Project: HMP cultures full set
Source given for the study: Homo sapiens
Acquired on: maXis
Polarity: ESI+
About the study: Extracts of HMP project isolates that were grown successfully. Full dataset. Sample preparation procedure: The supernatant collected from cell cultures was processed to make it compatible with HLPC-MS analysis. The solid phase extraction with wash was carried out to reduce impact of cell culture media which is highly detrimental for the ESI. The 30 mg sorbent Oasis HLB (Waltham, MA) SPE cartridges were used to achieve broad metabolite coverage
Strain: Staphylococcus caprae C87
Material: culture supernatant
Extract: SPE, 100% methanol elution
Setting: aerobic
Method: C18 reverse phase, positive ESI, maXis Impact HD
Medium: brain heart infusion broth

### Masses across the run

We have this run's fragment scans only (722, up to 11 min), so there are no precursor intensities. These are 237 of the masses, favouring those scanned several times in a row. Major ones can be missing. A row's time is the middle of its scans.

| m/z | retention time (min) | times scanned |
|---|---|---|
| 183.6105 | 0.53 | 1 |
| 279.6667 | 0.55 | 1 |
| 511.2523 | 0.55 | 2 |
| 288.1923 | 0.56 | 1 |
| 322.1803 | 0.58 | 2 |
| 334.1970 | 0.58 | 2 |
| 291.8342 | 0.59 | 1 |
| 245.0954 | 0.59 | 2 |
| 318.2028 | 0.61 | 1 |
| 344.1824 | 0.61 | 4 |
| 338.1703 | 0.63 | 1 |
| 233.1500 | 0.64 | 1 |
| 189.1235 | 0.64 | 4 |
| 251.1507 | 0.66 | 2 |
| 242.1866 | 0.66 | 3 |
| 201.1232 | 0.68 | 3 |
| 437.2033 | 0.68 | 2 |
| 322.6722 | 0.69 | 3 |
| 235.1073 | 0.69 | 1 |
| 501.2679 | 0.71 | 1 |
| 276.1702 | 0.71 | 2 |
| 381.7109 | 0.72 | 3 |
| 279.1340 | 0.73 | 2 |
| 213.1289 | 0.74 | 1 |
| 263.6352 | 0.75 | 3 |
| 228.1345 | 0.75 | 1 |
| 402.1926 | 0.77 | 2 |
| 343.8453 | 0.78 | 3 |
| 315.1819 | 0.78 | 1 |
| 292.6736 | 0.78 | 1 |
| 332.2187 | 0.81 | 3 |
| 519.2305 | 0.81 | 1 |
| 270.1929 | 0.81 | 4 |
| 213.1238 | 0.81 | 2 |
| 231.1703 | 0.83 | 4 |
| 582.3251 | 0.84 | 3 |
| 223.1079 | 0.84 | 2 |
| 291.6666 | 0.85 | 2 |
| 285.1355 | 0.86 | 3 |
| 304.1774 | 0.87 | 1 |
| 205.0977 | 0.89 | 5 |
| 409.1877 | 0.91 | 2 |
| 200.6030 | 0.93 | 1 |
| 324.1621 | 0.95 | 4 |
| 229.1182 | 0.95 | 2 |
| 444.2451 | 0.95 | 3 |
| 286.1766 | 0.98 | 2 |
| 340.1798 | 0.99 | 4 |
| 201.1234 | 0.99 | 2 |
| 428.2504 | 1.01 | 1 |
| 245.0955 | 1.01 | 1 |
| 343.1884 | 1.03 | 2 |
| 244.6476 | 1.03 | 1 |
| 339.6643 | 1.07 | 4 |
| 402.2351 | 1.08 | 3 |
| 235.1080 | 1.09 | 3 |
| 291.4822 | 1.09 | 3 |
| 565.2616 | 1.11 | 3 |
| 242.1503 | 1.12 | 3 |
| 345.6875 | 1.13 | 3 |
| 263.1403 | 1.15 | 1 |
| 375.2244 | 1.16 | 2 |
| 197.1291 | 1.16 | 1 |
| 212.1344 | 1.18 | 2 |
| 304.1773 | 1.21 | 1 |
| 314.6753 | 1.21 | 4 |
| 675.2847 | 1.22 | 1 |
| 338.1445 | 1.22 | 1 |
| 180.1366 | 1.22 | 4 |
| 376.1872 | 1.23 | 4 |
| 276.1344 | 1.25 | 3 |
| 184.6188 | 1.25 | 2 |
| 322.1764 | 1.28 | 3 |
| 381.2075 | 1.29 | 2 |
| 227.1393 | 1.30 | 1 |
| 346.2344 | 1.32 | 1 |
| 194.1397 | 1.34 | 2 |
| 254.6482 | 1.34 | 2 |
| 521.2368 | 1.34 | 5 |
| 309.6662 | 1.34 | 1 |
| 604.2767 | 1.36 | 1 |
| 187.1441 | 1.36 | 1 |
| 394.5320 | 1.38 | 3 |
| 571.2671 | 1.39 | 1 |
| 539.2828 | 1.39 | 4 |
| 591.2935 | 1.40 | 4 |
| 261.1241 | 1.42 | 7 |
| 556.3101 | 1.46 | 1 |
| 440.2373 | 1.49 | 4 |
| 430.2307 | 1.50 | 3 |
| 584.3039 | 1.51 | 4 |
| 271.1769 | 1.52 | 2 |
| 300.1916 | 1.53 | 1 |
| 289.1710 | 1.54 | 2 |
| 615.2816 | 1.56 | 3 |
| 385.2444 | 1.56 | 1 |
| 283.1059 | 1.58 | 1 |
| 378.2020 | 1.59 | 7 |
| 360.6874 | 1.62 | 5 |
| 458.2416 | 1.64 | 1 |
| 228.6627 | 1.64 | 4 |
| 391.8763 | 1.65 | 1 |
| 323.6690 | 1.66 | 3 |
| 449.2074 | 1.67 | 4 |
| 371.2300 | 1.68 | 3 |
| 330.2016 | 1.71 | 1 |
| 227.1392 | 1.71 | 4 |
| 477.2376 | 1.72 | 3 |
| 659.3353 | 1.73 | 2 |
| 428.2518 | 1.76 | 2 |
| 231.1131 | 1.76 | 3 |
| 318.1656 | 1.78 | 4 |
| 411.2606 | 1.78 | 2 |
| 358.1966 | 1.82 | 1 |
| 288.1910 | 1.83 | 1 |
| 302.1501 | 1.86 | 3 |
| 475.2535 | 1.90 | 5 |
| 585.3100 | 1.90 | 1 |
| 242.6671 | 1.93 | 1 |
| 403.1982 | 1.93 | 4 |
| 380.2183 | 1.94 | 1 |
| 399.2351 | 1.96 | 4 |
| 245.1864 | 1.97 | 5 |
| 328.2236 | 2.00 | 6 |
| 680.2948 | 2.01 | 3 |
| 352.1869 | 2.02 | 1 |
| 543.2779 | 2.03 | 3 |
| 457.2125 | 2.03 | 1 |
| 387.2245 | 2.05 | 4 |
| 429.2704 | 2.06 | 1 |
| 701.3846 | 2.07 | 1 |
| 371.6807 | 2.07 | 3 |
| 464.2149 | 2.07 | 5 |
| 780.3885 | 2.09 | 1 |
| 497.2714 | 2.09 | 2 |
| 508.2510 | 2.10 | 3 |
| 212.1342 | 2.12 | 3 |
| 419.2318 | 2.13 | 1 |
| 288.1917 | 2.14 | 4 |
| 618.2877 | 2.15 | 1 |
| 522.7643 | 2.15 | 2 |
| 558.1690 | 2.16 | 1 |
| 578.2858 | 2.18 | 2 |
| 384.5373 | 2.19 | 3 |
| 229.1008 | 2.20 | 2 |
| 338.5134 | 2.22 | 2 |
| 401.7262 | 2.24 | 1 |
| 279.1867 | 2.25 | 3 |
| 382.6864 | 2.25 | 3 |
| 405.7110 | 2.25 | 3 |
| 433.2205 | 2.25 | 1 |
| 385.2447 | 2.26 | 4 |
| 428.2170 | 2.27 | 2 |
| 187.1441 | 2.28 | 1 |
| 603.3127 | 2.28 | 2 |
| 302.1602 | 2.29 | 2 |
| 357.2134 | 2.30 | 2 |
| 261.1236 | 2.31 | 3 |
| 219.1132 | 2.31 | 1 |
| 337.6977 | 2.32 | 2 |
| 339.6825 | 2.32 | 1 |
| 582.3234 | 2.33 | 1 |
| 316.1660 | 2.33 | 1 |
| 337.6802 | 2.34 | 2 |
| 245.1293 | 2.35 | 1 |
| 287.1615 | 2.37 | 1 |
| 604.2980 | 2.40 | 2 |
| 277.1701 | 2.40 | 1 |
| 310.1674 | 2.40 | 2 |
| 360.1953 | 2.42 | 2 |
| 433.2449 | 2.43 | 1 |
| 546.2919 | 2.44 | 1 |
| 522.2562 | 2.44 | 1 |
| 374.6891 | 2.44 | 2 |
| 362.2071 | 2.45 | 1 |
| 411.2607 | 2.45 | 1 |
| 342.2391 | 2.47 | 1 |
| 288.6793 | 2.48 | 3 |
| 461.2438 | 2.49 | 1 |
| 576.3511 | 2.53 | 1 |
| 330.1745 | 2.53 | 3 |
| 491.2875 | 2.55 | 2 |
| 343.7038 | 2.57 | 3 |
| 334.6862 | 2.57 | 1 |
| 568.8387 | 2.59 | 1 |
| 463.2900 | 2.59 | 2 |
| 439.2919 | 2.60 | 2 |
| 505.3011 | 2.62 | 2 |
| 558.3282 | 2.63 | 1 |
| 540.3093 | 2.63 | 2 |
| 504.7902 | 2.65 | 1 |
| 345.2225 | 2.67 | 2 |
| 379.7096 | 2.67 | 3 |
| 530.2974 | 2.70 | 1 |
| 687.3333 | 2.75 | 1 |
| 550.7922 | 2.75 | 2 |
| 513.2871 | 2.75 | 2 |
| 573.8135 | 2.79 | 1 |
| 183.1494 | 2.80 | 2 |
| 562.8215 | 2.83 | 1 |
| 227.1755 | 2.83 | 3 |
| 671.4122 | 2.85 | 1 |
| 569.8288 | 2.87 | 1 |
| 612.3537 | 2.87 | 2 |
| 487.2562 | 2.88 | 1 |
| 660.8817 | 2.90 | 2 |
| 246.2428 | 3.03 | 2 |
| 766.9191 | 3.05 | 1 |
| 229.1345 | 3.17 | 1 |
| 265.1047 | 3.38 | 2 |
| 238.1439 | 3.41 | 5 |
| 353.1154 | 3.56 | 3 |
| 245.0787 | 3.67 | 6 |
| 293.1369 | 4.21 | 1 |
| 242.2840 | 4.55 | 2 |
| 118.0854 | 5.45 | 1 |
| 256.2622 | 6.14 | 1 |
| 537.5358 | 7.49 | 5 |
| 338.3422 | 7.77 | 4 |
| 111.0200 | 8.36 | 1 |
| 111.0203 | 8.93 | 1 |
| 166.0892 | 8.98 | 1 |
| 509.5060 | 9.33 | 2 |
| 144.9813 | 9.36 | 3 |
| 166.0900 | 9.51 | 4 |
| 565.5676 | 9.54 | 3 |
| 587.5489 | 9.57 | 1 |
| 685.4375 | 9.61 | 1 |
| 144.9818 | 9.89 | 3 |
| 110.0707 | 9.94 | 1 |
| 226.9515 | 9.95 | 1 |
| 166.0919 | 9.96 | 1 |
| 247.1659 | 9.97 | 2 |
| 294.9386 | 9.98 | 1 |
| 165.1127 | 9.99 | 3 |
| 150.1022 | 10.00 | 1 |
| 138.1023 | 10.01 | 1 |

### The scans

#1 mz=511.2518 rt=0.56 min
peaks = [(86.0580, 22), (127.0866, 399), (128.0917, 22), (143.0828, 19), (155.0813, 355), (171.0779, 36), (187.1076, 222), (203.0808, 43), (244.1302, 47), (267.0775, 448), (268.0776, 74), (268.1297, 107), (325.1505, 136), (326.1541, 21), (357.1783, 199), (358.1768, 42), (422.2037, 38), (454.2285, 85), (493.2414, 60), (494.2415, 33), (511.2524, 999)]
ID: [M+H]+ of C22H34N6O8; probably CC(NC(=O)C1CCCN1C(=O)CNC(=O)C1CC(O)CN1C(=O)C1CCCN1C(=O)CN)C(=O)O or a near isomer. Class: Polypeptides.
Peaks:
493.2414 C22H33N6O7+ (H2O lost)
454.2285 C20H32N5O7+ (C2H3NO lost)
422.2037 C19H28N5O6+ (C3H7NO2 lost)
358.1768 C19H24N3O4+
325.1505 C14H21N4O5+
268.0776 C7H14N3O8+
203.0808 C11H11N2O2+
187.1076 C8H15N2O3+
155.0813 C7H11N2O2+
127.0866 C6H11N2O+

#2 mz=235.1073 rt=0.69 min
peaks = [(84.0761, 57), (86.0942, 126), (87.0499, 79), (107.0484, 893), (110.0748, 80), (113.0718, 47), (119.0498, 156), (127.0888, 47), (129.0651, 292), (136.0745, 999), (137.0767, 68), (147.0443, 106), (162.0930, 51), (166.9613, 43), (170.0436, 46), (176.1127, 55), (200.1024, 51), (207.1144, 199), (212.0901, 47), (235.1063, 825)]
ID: [M+H]+ of C12H14N2O3; a weak lead is cyclo(L-Tyr-Ala), CC1NC(=O)C(Cc2ccc(O)cc2)NC1=O or something close to it. Class: Carboxylic acids and derivatives. A better scan would help confirm this.
Peaks:
235.1063 C12H15N2O3+ precursor
147.0443 C9H7O2+ (C3H8N2O lost)
136.0745 C8H10NO+ (C4H5NO2 lost)
129.0651 C5H9N2O2+
119.0498 C8H7O+
113.0718 C5H9N2O+
107.0484 C7H7O+

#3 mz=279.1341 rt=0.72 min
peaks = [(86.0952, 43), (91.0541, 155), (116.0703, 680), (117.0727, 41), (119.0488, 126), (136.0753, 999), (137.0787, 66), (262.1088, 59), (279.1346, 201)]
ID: tyrosyl-proline, C14H18N2O4, [M+H]+, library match (level 2). SMILES NC(Cc1ccc(O)cc1)C(=O)N1CCCC1C(=O)O. (Carboxylic acids and derivatives).
Peaks:
279.1346 C14H19N2O4+ precursor
136.0753 C8H10NO+ tyrosine immonium
119.0488 C8H7O+
116.0703 C5H10NO2+ (piece *N1CCCC1C(=O)O)
91.0541 C7H7+ benzyl/tropylium
86.0952 C5H12N+

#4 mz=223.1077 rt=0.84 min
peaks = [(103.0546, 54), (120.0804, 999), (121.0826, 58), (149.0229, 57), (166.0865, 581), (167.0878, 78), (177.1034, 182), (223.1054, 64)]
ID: Neutral formula C11H14N2O3 ([M+H]+); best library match Glycyl-L-phenylalanine, SMILES NCC(=O)NC(Cc1ccccc1)C(=O)O. (Carboxylic acids and derivatives).
Peaks:
223.1054 C11H15N2O3+ precursor
166.0865 C9H12NO2+ (piece *NC(Cc1ccccc1)C(=O)O)
103.0546 C8H7+

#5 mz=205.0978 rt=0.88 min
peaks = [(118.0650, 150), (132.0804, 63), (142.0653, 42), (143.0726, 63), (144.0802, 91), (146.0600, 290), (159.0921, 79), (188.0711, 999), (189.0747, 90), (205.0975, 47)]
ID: Neutral formula C11H12N2O2 ([M+H]+); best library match Tryptophan, SMILES c12ccccc1c(CC(N)C(=O)O)c[nH]2. The isomer O=C(O)CNCc1c[nH]c2ccccc12 fits about as well.
Peaks:
205.0975 C11H13N2O2+ precursor
188.0711 C11H10NO2+ (NH3 lost)
159.0921 C10H11N2+ (CH2O2 lost)
146.0600 C9H8NO+ (C2H5NO lost)
144.0802 C10H10N+ (CH3NO2 lost)
142.0653 C10H8N+ (CH5NO2 lost)
132.0804 C9H10N+ (C2H3NO2 lost)
118.0650 C8H8N+ (C3H5NO2 lost)

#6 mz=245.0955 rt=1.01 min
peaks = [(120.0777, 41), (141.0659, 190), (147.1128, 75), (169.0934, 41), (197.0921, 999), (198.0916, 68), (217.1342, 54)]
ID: [M+H]+ of C10H16N2O3S; a weak lead is CSCCC1NC(=O)C2CC(O)CN2C1=O or something close to it. Class: Carboxylic acids and derivatives.
Peaks:
197.0921 C9H13N2O3+ (CH4S lost)
147.1128 C6H15N2O2+ (C4H2OS lost)
141.0659 C6H9N2O2+

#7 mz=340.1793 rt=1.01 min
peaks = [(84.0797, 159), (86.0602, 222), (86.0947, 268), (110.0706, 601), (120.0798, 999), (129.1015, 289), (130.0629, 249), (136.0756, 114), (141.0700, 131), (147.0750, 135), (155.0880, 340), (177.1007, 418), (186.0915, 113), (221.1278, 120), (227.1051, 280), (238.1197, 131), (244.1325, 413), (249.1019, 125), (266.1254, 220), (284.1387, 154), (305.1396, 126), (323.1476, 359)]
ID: [M+H]+ of C18H21N5O2; a weak lead is Alogliptin, Cn1c(=O)cc(N2CCCC(N)C2)n(Cc2ccccc2C#N)c1=O or something close to it. A better scan would help confirm this.
Peaks:
323.1476 C18H19N4O2+ (NH3 lost)
305.1396 C18H17N4O+ (H2O + NH3 lost)
284.1387 C16H18N3O2+ (C2H4N2 lost)
249.1019 C16H13N2O+ (C2H9N3O lost)
244.1325 C15H18NO2+ (C3H4N4 lost)
238.1197 C14H14N4+•
227.1051 C15H15O2+
221.1278 C12H17N2O2+
186.0915 C12H12NO+
141.0700 C11H9+
136.0756 C8H10NO+
129.1015 C6H13N2O+
110.0706 C5H8N3+
86.0602 C4H8NO+
84.0797 C5H10N+
Chance of each structure for C18H21N5O2 [M+H]+:
Alogliptin, Cn1c(=O)cc(N2CCCC(N)C2)n(Cc2ccccc2C#N)c1=O, p=30%
not listed, p=70%

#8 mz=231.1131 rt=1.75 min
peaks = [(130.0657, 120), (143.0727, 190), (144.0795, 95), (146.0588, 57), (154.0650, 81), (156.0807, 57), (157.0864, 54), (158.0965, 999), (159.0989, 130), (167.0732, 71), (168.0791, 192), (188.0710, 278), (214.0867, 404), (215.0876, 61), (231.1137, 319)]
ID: Putatively Tetrahydroharman-3-carboxylic acid (C13H14N2O2, [M+H]+): CC1NC(C(=O)O)Cc2c1[nH]c1ccccc21. (Harmala alkaloids).
Peaks:
231.1137 C13H15N2O2+ precursor
214.0867 C13H12NO2+ (NH3 lost)
188.0710 C11H10NO2+ (C2H5N lost)
168.0791 C12H10N+ (CH5NO2 lost)
158.0965 C11H12N+ (C2H3NO2 lost)
156.0807 C11H10N+ (C2H5NO2 lost)
154.0650 C11H8N+ (C2H7NO2 lost)
146.0588 C9H8NO+ (C4H7NO lost)
144.0795 C10H10N+ (C3H5NO2 lost)
143.0727 C10H9N+•
130.0657 C9H8N+ indolylmethyl (quinolinium)

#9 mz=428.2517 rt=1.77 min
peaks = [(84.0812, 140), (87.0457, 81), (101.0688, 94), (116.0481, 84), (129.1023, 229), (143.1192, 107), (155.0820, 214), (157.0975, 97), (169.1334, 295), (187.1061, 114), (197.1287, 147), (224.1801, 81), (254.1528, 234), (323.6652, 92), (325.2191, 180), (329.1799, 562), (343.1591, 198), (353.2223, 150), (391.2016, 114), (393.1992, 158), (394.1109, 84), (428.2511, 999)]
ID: [M+H]+ of C19H33N5O6; a weak lead is CC(C)C(N)C(=O)N1CCCC1C(=O)NCC(=O)NC(C(=O)NCC(=O)O)C(C)C or something close to it.
Peaks:
428.2511 C19H34N5O6+ precursor
343.1591 C14H23N4O6+ (C5H11N lost)
329.1799 C14H25N4O5+ (C5H9NO lost)
254.1528 C17H20NO+
197.1287 C10H17N2O2+
169.1334 C9H17N2O+
157.0975 C7H13N2O2+
155.0820 C7H11N2O2+
129.1023 C6H13N2O+
116.0481 C8H6N+
84.0812 C5H10N+

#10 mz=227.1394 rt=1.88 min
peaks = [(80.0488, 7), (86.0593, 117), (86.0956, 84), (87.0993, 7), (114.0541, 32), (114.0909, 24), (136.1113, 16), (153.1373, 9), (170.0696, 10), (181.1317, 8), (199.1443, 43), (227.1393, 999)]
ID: Level 2: cyclo(L-Leu-L-4-Hyp) | C11H18N2O3 | [M+H]+ | CC(C)CC1NC(=O)C2CC(O)CN2C1=O Isomers are not excluded. Belongs to Carboxylic acids and derivatives.
Peaks:
227.1393 C11H19N2O3+ precursor
199.1443 C10H19N2O2+ (CO lost)
181.1317 C10H17N2O+ (CH2O2 lost)
153.1373 C9H17N2+ (C2H2O3 lost)
136.1113 C9H14N+ (C2H5NO3 lost)
114.0909 C6H12NO+
114.0541 C5H8NO2+
86.0956 C5H12N+
86.0593 C4H8NO+

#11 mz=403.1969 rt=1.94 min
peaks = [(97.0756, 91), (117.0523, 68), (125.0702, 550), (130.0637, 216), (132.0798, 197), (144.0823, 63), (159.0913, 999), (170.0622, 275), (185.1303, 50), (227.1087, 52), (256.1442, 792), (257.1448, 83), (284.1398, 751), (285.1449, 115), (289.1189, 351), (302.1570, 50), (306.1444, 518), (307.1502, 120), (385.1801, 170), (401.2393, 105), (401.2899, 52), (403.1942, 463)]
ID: [M+H]+ of C20H26N4O5; a weak lead is CC(O)C(NC(=O)C(Cc1c[nH]c2ccccc12)NC(=O)C1CCCN1)C(=O)O or something close to it.
Peaks:
403.1942 C20H27N4O5+ precursor
306.1444 C15H20N3O4+ (C5H7NO lost)
289.1189 C15H17N2O4+
256.1442 C15H18N3O+
159.0913 C10H11N2+
132.0798 C9H10N+
130.0637 C9H8N+
125.0702 C6H9N2O+
97.0756 C5H9N2+

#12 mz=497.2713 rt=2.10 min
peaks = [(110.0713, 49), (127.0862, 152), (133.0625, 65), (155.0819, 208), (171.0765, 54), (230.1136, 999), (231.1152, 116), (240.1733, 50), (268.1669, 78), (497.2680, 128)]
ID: [M+H]+ of C22H36N6O7; a weak lead is CCC(C)C(NC(=O)C1CCCN1C(=O)CN)C(=O)N1CCCC1C(=O)NC(CC(N)=O)C(=O)O or something close to it. Class: Polypeptides.
Peaks:
497.2680 C22H37N6O7+ precursor
240.1733 C17H22N+
230.1136 C9H16N3O4+
171.0765 C7H11N2O3+
155.0819 C7H11N2O2+
127.0862 C6H11N2O+
110.0713 C5H8N3+

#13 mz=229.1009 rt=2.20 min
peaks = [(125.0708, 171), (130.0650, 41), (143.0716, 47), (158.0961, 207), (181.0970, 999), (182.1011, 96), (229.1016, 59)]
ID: [M+H]+ of C10H16N2O2S; a weak lead is cyclo(methionylpropyl), CSCCC1NC(=O)C2CCCN2C1=O or something close to it. Class: Carboxylic acids and derivatives.
Peaks:
229.1016 C10H17N2O2S+ precursor
181.0970 C9H13N2O2+ (CH4S lost)
130.0650 C9H8N+
125.0708 C6H9N2O+

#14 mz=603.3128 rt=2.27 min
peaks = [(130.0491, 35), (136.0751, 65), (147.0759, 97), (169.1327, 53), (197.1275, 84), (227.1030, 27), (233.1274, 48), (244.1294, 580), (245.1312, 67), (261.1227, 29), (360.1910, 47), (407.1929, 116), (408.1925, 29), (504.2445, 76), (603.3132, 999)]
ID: [M+H]+ of C29H42N6O8; probably CC(C)C(N)C(=O)N1CCCC1C(=O)NC(Cc1ccc(O)cc1)C(=O)N1CCCC1C(=O)NC(CCC(N)=O)C(=O)O or a near isomer. Class: Polypeptides.
Peaks:
603.3132 C29H43N6O8+ precursor
504.2445 C24H34N5O7+ (C5H9NO lost)
360.1910 C19H26N3O4+
261.1227 C14H17N2O3+
244.1294 C10H18N3O4+
233.1274 C13H17N2O2+
197.1275 C10H17N2O2+
169.1327 C9H17N2O+
147.0759 C5H11N2O3+
136.0751 C8H10NO+
130.0491 C5H8NO3+

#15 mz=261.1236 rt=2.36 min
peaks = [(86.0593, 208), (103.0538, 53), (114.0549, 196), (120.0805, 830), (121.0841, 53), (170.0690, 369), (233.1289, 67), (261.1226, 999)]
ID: Level 3: C14H16N2O3 | [M+H]+ | cyclo(Phe-4-Hyp) or isomer | O=C1NC(Cc2ccccc2)C(=O)N2CC(O)CC12.
Peaks:
261.1226 C14H17N2O3+ precursor
233.1289 C13H17N2O2+ (CO lost)
170.0690 C7H10N2O3+•
114.0549 C5H8NO2+
103.0538 C8H7+

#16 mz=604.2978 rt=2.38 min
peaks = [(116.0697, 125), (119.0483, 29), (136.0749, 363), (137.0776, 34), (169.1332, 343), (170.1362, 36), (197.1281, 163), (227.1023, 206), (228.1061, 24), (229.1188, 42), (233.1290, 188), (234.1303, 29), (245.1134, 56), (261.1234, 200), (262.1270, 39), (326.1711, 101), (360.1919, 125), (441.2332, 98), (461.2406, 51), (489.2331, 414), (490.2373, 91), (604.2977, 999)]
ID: [M+H]+ of C29H41N5O9; probably beta-casochemotide-1, CC(C)C(NC(=O)C1CCCN1C(=O)C(N)Cc1ccc(O)cc1)C(=O)NC(CCC(=O)O)C(=O)N1CCCC1C(=O)O or a near isomer. Class: Polypeptides.
Peaks:
604.2977 C29H42N5O9+ precursor
489.2331 C24H33N4O7+
441.2332 C20H33N4O7+
360.1919 C19H26N3O4+
326.1711 C15H24N3O5+
261.1234 C14H17N2O3+
245.1134 C10H17N2O5+
233.1290 C13H17N2O2+
229.1188 C10H17N2O4+
227.1023 C10H15N2O4+
197.1281 C10H17N2O2+
169.1332 C9H17N2O+
136.0749 C8H10NO+
119.0483 C8H7O+
116.0697 C5H10NO2+

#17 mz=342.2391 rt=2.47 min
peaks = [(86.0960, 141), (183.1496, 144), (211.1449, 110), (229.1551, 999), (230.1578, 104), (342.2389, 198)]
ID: [M+H]+ of diprotin A (C17H31N3O4); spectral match. CCC(C)C(N)C(=O)N1CCCC1C(=O)NC(C(=O)O)C(C)CC No standard was run, so an isomer is possible.
Peaks:
342.2389 C17H32N3O4+ precursor
229.1551 C11H21N2O3+
211.1449 C11H19N2O2+
183.1496 C10H19N2O+
86.0960 C5H12N+

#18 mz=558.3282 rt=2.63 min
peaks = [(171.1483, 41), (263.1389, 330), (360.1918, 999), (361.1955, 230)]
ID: [M+H]+ of C29H43N5O6; probably CC(C)C(N)C(=O)NC(C(=O)N1CCCC1C(=O)N1CCCC1C(=O)NC(Cc1ccccc1)C(=O)O)C(C)C or a near isomer. Class: Polypeptides.
Peaks:
360.1918 C19H26N3O4+
263.1389 C14H19N2O3+
171.1483 C9H19N2O+

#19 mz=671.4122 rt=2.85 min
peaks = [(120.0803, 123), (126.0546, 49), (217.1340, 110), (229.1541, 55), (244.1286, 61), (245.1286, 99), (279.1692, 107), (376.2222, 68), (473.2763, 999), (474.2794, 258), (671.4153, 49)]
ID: [M+H]+ of C35H54N6O7; a weak lead is CC(C)CC(NC(=O)C(Cc1ccccc1)NC(=O)C1CCCN1C(=O)C1CCCN1C(=O)C(NC(=O)C(N)C(C)C)C(C)C)C(=O)O or something close to it.
Peaks:
671.4153 C35H55N6O7+ precursor
473.2763 C25H37N4O5+
376.2222 C20H30N3O4+
279.1692 C15H23N2O3+
245.1286 C14H17N2O2+
244.1286 C10H18N3O4+
229.1541 C11H21N2O3+
217.1340 C13H17N2O+
126.0546 C6H8NO2+

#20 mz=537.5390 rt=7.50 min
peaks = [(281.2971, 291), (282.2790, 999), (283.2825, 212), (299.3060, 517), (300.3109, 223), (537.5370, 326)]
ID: [M+H]+ of C34H68N2O2; a weak lead is N-[2-(hexadecanoylamino)ethyl]hexadecanamide, CCCCCCCCCCCCCCCC(=O)NCCNC(=O)CCCCCCCCCCCCCCC or something close to it. Class: Fatty Acyls.
Peaks:
537.5370 C34H69N2O2+ precursor
299.3060 C18H39N2O+
282.2790 C18H36NO+

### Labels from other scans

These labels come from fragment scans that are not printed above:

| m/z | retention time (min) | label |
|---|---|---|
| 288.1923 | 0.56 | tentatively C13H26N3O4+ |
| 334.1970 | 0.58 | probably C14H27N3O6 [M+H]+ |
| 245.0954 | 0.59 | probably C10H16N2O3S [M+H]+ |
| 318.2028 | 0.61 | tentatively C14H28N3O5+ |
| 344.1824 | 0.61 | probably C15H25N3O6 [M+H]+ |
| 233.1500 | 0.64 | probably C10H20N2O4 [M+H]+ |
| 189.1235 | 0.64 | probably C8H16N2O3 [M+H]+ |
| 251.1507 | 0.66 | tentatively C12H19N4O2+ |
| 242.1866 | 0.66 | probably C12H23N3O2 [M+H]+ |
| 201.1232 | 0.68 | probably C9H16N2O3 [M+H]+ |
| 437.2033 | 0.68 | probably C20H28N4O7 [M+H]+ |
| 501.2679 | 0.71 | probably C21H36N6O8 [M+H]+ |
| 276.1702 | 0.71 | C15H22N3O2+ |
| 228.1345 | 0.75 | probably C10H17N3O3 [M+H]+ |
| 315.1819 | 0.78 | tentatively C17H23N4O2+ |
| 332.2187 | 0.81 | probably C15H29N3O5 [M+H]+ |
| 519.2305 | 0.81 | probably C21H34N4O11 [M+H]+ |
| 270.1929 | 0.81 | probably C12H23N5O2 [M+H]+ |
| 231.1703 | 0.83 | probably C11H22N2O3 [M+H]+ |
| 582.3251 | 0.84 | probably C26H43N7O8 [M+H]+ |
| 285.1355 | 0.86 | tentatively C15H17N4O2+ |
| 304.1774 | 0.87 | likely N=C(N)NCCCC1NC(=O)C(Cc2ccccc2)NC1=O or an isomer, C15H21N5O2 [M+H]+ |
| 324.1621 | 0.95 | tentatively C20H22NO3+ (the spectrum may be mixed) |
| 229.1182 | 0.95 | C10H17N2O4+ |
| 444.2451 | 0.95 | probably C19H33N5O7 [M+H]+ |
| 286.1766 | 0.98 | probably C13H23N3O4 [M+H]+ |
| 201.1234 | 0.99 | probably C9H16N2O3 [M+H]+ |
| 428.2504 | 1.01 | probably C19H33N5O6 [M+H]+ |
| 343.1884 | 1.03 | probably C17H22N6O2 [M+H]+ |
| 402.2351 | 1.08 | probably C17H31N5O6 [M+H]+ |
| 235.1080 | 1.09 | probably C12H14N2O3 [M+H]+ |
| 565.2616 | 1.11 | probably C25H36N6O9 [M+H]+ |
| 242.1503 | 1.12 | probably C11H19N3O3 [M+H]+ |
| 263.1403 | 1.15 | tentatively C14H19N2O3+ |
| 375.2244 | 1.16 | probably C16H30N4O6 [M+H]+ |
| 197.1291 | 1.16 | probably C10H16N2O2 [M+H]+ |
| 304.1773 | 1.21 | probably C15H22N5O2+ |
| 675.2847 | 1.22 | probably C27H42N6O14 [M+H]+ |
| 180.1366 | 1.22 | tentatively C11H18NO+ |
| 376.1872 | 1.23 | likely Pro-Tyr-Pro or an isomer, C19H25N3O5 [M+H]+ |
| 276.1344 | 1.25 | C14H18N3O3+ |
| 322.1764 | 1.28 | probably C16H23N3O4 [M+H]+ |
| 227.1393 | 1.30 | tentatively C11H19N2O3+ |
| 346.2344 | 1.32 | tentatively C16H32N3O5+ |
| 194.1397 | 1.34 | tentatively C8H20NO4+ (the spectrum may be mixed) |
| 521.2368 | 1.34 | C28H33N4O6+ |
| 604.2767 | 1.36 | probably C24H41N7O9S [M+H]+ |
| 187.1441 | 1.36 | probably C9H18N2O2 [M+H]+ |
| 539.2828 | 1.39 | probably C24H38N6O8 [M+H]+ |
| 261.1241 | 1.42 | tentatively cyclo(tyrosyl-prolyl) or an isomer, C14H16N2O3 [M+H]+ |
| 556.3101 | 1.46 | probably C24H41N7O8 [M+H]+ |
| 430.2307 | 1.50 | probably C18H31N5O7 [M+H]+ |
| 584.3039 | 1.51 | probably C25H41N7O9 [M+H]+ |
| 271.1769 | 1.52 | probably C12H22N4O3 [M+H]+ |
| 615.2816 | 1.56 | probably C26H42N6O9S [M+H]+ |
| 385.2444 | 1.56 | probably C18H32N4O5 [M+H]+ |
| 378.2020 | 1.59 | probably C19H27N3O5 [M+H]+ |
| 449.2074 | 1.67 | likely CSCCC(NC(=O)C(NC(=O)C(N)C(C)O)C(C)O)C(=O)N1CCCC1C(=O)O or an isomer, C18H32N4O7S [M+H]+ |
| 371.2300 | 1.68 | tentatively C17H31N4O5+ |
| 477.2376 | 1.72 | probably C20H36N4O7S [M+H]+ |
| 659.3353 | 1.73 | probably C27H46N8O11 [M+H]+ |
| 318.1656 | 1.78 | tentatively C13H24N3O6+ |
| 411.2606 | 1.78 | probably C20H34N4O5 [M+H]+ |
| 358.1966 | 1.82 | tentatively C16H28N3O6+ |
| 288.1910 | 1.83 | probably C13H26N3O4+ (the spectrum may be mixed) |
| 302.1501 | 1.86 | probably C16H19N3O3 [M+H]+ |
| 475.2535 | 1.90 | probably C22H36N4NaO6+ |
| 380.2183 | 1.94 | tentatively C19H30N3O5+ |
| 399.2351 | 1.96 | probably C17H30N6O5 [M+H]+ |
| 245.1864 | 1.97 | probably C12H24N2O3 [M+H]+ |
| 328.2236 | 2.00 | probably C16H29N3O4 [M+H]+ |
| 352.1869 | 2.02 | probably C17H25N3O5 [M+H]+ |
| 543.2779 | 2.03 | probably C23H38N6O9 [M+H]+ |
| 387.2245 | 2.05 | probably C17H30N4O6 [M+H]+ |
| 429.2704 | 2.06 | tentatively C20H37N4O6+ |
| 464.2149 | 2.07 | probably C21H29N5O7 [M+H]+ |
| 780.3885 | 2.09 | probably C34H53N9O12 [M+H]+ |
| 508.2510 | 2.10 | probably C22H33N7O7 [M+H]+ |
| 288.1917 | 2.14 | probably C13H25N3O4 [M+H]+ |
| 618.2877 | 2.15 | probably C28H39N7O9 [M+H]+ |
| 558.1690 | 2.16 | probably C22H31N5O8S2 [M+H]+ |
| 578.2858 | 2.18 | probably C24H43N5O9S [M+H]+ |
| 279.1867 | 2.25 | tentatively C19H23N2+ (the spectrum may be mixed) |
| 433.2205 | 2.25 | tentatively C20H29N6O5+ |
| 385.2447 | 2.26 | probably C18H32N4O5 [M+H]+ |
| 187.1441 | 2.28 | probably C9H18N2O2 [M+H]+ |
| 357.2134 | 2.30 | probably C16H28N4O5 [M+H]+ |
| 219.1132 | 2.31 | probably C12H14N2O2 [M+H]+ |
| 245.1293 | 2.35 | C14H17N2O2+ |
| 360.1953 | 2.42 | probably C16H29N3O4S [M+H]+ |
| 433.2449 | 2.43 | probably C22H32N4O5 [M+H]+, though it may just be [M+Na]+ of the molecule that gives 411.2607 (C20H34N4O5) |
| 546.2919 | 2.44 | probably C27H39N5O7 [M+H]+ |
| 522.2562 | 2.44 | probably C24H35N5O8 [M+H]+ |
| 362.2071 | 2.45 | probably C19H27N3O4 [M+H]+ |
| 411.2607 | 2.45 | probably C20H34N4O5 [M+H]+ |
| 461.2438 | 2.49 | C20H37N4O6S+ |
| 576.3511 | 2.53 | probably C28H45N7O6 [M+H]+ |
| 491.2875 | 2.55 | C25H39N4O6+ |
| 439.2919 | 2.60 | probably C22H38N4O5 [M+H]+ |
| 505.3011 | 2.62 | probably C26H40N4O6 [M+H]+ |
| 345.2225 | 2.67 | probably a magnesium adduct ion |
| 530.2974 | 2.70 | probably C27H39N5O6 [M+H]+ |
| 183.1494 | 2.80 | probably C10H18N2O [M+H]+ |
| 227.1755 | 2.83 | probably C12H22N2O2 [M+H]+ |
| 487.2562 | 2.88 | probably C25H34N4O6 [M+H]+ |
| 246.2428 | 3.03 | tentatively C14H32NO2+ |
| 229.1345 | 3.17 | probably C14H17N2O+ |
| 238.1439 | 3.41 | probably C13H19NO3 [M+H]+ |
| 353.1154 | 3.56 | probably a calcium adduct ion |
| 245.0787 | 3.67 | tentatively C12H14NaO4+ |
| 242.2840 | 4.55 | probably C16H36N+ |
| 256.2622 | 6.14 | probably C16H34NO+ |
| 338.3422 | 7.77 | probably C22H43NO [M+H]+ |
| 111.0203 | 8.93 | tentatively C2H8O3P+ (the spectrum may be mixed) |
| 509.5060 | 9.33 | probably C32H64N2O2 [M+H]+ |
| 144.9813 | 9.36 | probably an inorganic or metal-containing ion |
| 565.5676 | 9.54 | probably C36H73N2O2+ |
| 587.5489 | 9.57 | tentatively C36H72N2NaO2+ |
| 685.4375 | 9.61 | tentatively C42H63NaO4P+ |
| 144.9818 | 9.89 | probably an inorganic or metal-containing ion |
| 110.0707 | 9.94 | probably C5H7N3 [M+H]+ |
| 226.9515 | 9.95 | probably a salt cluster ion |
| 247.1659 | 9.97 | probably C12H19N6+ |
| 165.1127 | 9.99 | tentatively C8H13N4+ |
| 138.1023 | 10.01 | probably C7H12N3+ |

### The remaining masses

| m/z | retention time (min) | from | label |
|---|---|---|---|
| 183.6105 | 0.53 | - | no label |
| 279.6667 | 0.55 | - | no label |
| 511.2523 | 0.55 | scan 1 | likely CC(NC(=O)C1CCCN1C(=O)CNC(=O)C1CC(O)CN1C(=O)C1CCCN1C(=O)CN)C(=O)O or an isomer, C22H34N6O8 [M+H]+ |
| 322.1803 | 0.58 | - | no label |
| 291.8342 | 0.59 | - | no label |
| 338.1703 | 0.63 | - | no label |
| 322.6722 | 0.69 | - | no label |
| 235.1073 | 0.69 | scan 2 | tentatively cyclo(L-Tyr-Ala) or an isomer, C12H14N2O3 [M+H]+ |
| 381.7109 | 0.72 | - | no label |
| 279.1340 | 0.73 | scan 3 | putatively tyrosyl-proline, C14H18N2O4 [M+H]+ |
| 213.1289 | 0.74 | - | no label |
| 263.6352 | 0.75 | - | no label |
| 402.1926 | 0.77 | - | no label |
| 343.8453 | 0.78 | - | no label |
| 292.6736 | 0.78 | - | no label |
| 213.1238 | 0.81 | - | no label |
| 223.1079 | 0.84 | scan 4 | putatively Glycyl-L-phenylalanine, C11H14N2O3 [M+H]+ |
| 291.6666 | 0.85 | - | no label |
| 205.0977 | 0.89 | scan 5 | putatively Tryptophan or an isomer, C11H12N2O2 [M+H]+ |
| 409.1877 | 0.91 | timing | probably [2M+H]+ of the molecule that gives 205.0977 (putatively Tryptophan or an isomer) |
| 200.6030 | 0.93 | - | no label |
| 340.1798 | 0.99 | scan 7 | tentatively Alogliptin or an isomer, C18H21N5O2 [M+H]+ |
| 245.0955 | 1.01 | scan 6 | tentatively CSCCC1NC(=O)C2CC(O)CN2C1=O or an isomer, C10H16N2O3S [M+H]+ |
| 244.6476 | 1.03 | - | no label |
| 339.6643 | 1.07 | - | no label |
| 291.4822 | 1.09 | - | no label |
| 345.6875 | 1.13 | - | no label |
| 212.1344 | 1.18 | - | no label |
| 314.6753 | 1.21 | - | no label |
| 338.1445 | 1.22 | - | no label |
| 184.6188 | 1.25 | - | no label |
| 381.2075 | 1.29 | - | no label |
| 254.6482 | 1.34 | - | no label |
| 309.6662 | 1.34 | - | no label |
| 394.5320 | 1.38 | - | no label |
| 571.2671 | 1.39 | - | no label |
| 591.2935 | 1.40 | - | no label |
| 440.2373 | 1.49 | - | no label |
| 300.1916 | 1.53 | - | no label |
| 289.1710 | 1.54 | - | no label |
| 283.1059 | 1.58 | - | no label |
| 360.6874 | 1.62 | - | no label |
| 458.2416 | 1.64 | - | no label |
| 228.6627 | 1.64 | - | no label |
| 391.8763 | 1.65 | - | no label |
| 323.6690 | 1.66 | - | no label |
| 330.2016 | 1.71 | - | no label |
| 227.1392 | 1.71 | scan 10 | putatively cyclo(L-Leu-L-4-Hyp) or an isomer, C11H18N2O3 [M+H]+ |
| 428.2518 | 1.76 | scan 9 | tentatively CC(C)C(N)C(=O)N1CCCC1C(=O)NCC(=O)NC(C(=O)NCC(=O)O)C(C)C or an isomer, C19H33N5O6 [M+H]+ |
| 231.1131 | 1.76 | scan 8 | putatively Tetrahydroharman-3-carboxylic acid, C13H14N2O2 [M+H]+ |
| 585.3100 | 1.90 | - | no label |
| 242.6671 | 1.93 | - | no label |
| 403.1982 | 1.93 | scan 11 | tentatively CC(O)C(NC(=O)C(Cc1c[nH]c2ccccc12)NC(=O)C1CCCN1)C(=O)O or an isomer, C20H26N4O5 [M+H]+ |
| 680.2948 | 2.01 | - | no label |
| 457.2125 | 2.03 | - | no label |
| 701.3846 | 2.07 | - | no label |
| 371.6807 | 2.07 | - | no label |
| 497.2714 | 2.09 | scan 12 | tentatively CCC(C)C(NC(=O)C1CCCN1C(=O)CN)C(=O)N1CCCC1C(=O)NC(CC(N)=O)C(=O)O or an isomer, C22H36N6O7 [M+H]+ |
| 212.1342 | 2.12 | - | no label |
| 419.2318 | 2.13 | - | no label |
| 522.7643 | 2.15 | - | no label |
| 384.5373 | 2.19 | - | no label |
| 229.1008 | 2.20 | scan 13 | tentatively cyclo(methionylpropyl) or an isomer, C10H16N2O2S [M+H]+ |
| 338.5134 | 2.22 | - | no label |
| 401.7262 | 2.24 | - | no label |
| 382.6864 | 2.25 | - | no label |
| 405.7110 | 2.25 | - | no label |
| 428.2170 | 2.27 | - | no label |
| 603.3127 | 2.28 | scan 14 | likely CC(C)C(N)C(=O)N1CCCC1C(=O)NC(Cc1ccc(O)cc1)C(=O)N1CCCC1C(=O)NC(CCC(N)=O)C(=O)O or an isomer, C29H42N6O8 [M+H]+ |
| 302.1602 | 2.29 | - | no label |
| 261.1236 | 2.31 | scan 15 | tentatively cyclo(Phe-4-Hyp) or an isomer, C14H16N2O3 [M+H]+ |
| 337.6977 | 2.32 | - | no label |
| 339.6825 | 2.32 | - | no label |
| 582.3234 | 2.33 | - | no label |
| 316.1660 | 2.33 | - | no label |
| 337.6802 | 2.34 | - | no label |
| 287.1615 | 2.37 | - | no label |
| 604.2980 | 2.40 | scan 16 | likely beta-casochemotide-1 or an isomer, C29H41N5O9 [M+H]+ |
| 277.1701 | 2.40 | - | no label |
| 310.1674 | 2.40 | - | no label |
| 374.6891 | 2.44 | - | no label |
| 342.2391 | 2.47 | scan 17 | putatively diprotin A or an isomer, C17H31N3O4 [M+H]+ |
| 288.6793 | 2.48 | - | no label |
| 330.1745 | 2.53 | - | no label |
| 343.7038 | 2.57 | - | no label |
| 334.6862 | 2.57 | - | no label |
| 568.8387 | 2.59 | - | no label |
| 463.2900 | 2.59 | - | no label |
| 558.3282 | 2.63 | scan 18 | likely CC(C)C(N)C(=O)NC(C(=O)N1CCCC1C(=O)N1CCCC1C(=O)NC(Cc1ccccc1)C(=O)O)C(C)C or an isomer, C29H43N5O6 [M+H]+ |
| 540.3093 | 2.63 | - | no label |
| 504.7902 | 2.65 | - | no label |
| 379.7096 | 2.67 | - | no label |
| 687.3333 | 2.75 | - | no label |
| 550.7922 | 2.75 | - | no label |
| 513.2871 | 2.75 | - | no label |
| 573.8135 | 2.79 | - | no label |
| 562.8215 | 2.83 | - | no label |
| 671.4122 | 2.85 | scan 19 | tentatively CC(C)CC(NC(=O)C(Cc1ccccc1)NC(=O)C1CCCN1C(=O)C1CCCN1C(=O)C(NC(=O)C(N)C(C)C)C(C)C)C(=O)O or an isomer, C35H54N6O7 [M+H]+ |
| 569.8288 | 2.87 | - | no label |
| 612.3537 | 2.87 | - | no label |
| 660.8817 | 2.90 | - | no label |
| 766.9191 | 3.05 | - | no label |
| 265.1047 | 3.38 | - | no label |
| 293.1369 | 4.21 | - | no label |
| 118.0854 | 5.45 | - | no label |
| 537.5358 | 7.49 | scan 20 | tentatively N-[2-(hexadecanoylamino)ethyl]hexadecanamide or an isomer, C34H68N2O2 [M+H]+, usually a lab contaminant |
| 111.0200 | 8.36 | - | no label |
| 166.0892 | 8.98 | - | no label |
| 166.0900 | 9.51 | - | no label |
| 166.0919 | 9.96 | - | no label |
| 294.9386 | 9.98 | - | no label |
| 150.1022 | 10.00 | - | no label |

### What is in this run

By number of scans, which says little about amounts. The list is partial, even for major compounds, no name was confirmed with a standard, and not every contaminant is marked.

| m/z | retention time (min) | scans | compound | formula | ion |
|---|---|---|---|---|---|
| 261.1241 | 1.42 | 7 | tentatively cyclo(tyrosyl-prolyl) or an isomer | C14H16N2O3 | [M+H]+ |
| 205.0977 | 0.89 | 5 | putatively Tryptophan or an isomer | C11H12N2O2 | [M+H]+ |
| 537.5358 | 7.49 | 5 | tentatively N-[2-(hexadecanoylamino)ethyl]hexadecanamide or an isomer, usually a lab contaminant | C34H68N2O2 | [M+H]+ |
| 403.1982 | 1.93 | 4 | tentatively CC(O)C(NC(=O)C(Cc1c[nH]c2ccccc12)NC(=O)C1CCCN1)C(=O)O or an isomer | C20H26N4O5 | [M+H]+ |
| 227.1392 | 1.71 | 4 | putatively cyclo(L-Leu-L-4-Hyp) or an isomer | C11H18N2O3 | [M+H]+ |
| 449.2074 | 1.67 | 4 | likely CSCCC(NC(=O)C(NC(=O)C(N)C(C)O)C(C)O)C(=O)N1CCCC1C(=O)O or an isomer | C18H32N4O7S | [M+H]+ |
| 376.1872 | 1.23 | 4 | likely Pro-Tyr-Pro or an isomer | C19H25N3O5 | [M+H]+ |
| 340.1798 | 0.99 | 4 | tentatively Alogliptin or an isomer | C18H21N5O2 | [M+H]+ |
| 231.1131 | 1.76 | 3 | putatively Tetrahydroharman-3-carboxylic acid | C13H14N2O2 | [M+H]+ |
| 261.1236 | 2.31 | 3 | tentatively cyclo(Phe-4-Hyp) or an isomer | C14H16N2O3 | [M+H]+ |
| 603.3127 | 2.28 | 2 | likely CC(C)C(N)C(=O)N1CCCC1C(=O)NC(Cc1ccc(O)cc1)C(=O)N1CCCC1C(=O)NC(CCC(N)=O)C(=O)O or an isomer | C29H42N6O8 | [M+H]+ |
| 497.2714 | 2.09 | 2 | tentatively CCC(C)C(NC(=O)C1CCCN1C(=O)CN)C(=O)N1CCCC1C(=O)NC(CC(N)=O)C(=O)O or an isomer | C22H36N6O7 | [M+H]+ |
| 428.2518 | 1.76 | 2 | tentatively CC(C)C(N)C(=O)N1CCCC1C(=O)NCC(=O)NC(C(=O)NCC(=O)O)C(C)C or an isomer | C19H33N5O6 | [M+H]+ |
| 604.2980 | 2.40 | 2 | likely beta-casochemotide-1 or an isomer | C29H41N5O9 | [M+H]+ |
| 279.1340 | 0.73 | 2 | putatively tyrosyl-proline | C14H18N2O4 | [M+H]+ |
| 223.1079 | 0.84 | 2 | putatively Glycyl-L-phenylalanine | C11H14N2O3 | [M+H]+ |
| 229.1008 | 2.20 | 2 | tentatively cyclo(methionylpropyl) or an isomer | C10H16N2O2S | [M+H]+ |
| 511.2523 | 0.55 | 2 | likely CC(NC(=O)C1CCCN1C(=O)CNC(=O)C1CC(O)CN1C(=O)C1CCCN1C(=O)CN)C(=O)O or an isomer | C22H34N6O8 | [M+H]+ |
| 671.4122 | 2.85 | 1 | tentatively CC(C)CC(NC(=O)C(Cc1ccccc1)NC(=O)C1CCCN1C(=O)C1CCCN1C(=O)C(NC(=O)C(N)C(C)C)C(C)C)C(=O)O or an isomer | C35H54N6O7 | [M+H]+ |
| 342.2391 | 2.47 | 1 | putatively diprotin A or an isomer | C17H31N3O4 | [M+H]+ |
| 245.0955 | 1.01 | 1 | tentatively CSCCC1NC(=O)C2CC(O)CN2C1=O or an isomer | C10H16N2O3S | [M+H]+ |
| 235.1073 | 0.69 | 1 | tentatively cyclo(L-Tyr-Ala) or an isomer | C12H14N2O3 | [M+H]+ |
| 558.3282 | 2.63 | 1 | likely CC(C)C(N)C(=O)NC(C(=O)N1CCCC1C(=O)N1CCCC1C(=O)NC(Cc1ccccc1)C(=O)O)C(C)C or an isomer | C29H43N5O6 | [M+H]+ |
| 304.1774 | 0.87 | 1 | likely N=C(N)NCCCC1NC(=O)C(Cc2ccccc2)NC1=O or an isomer | C15H21N5O2 | [M+H]+ |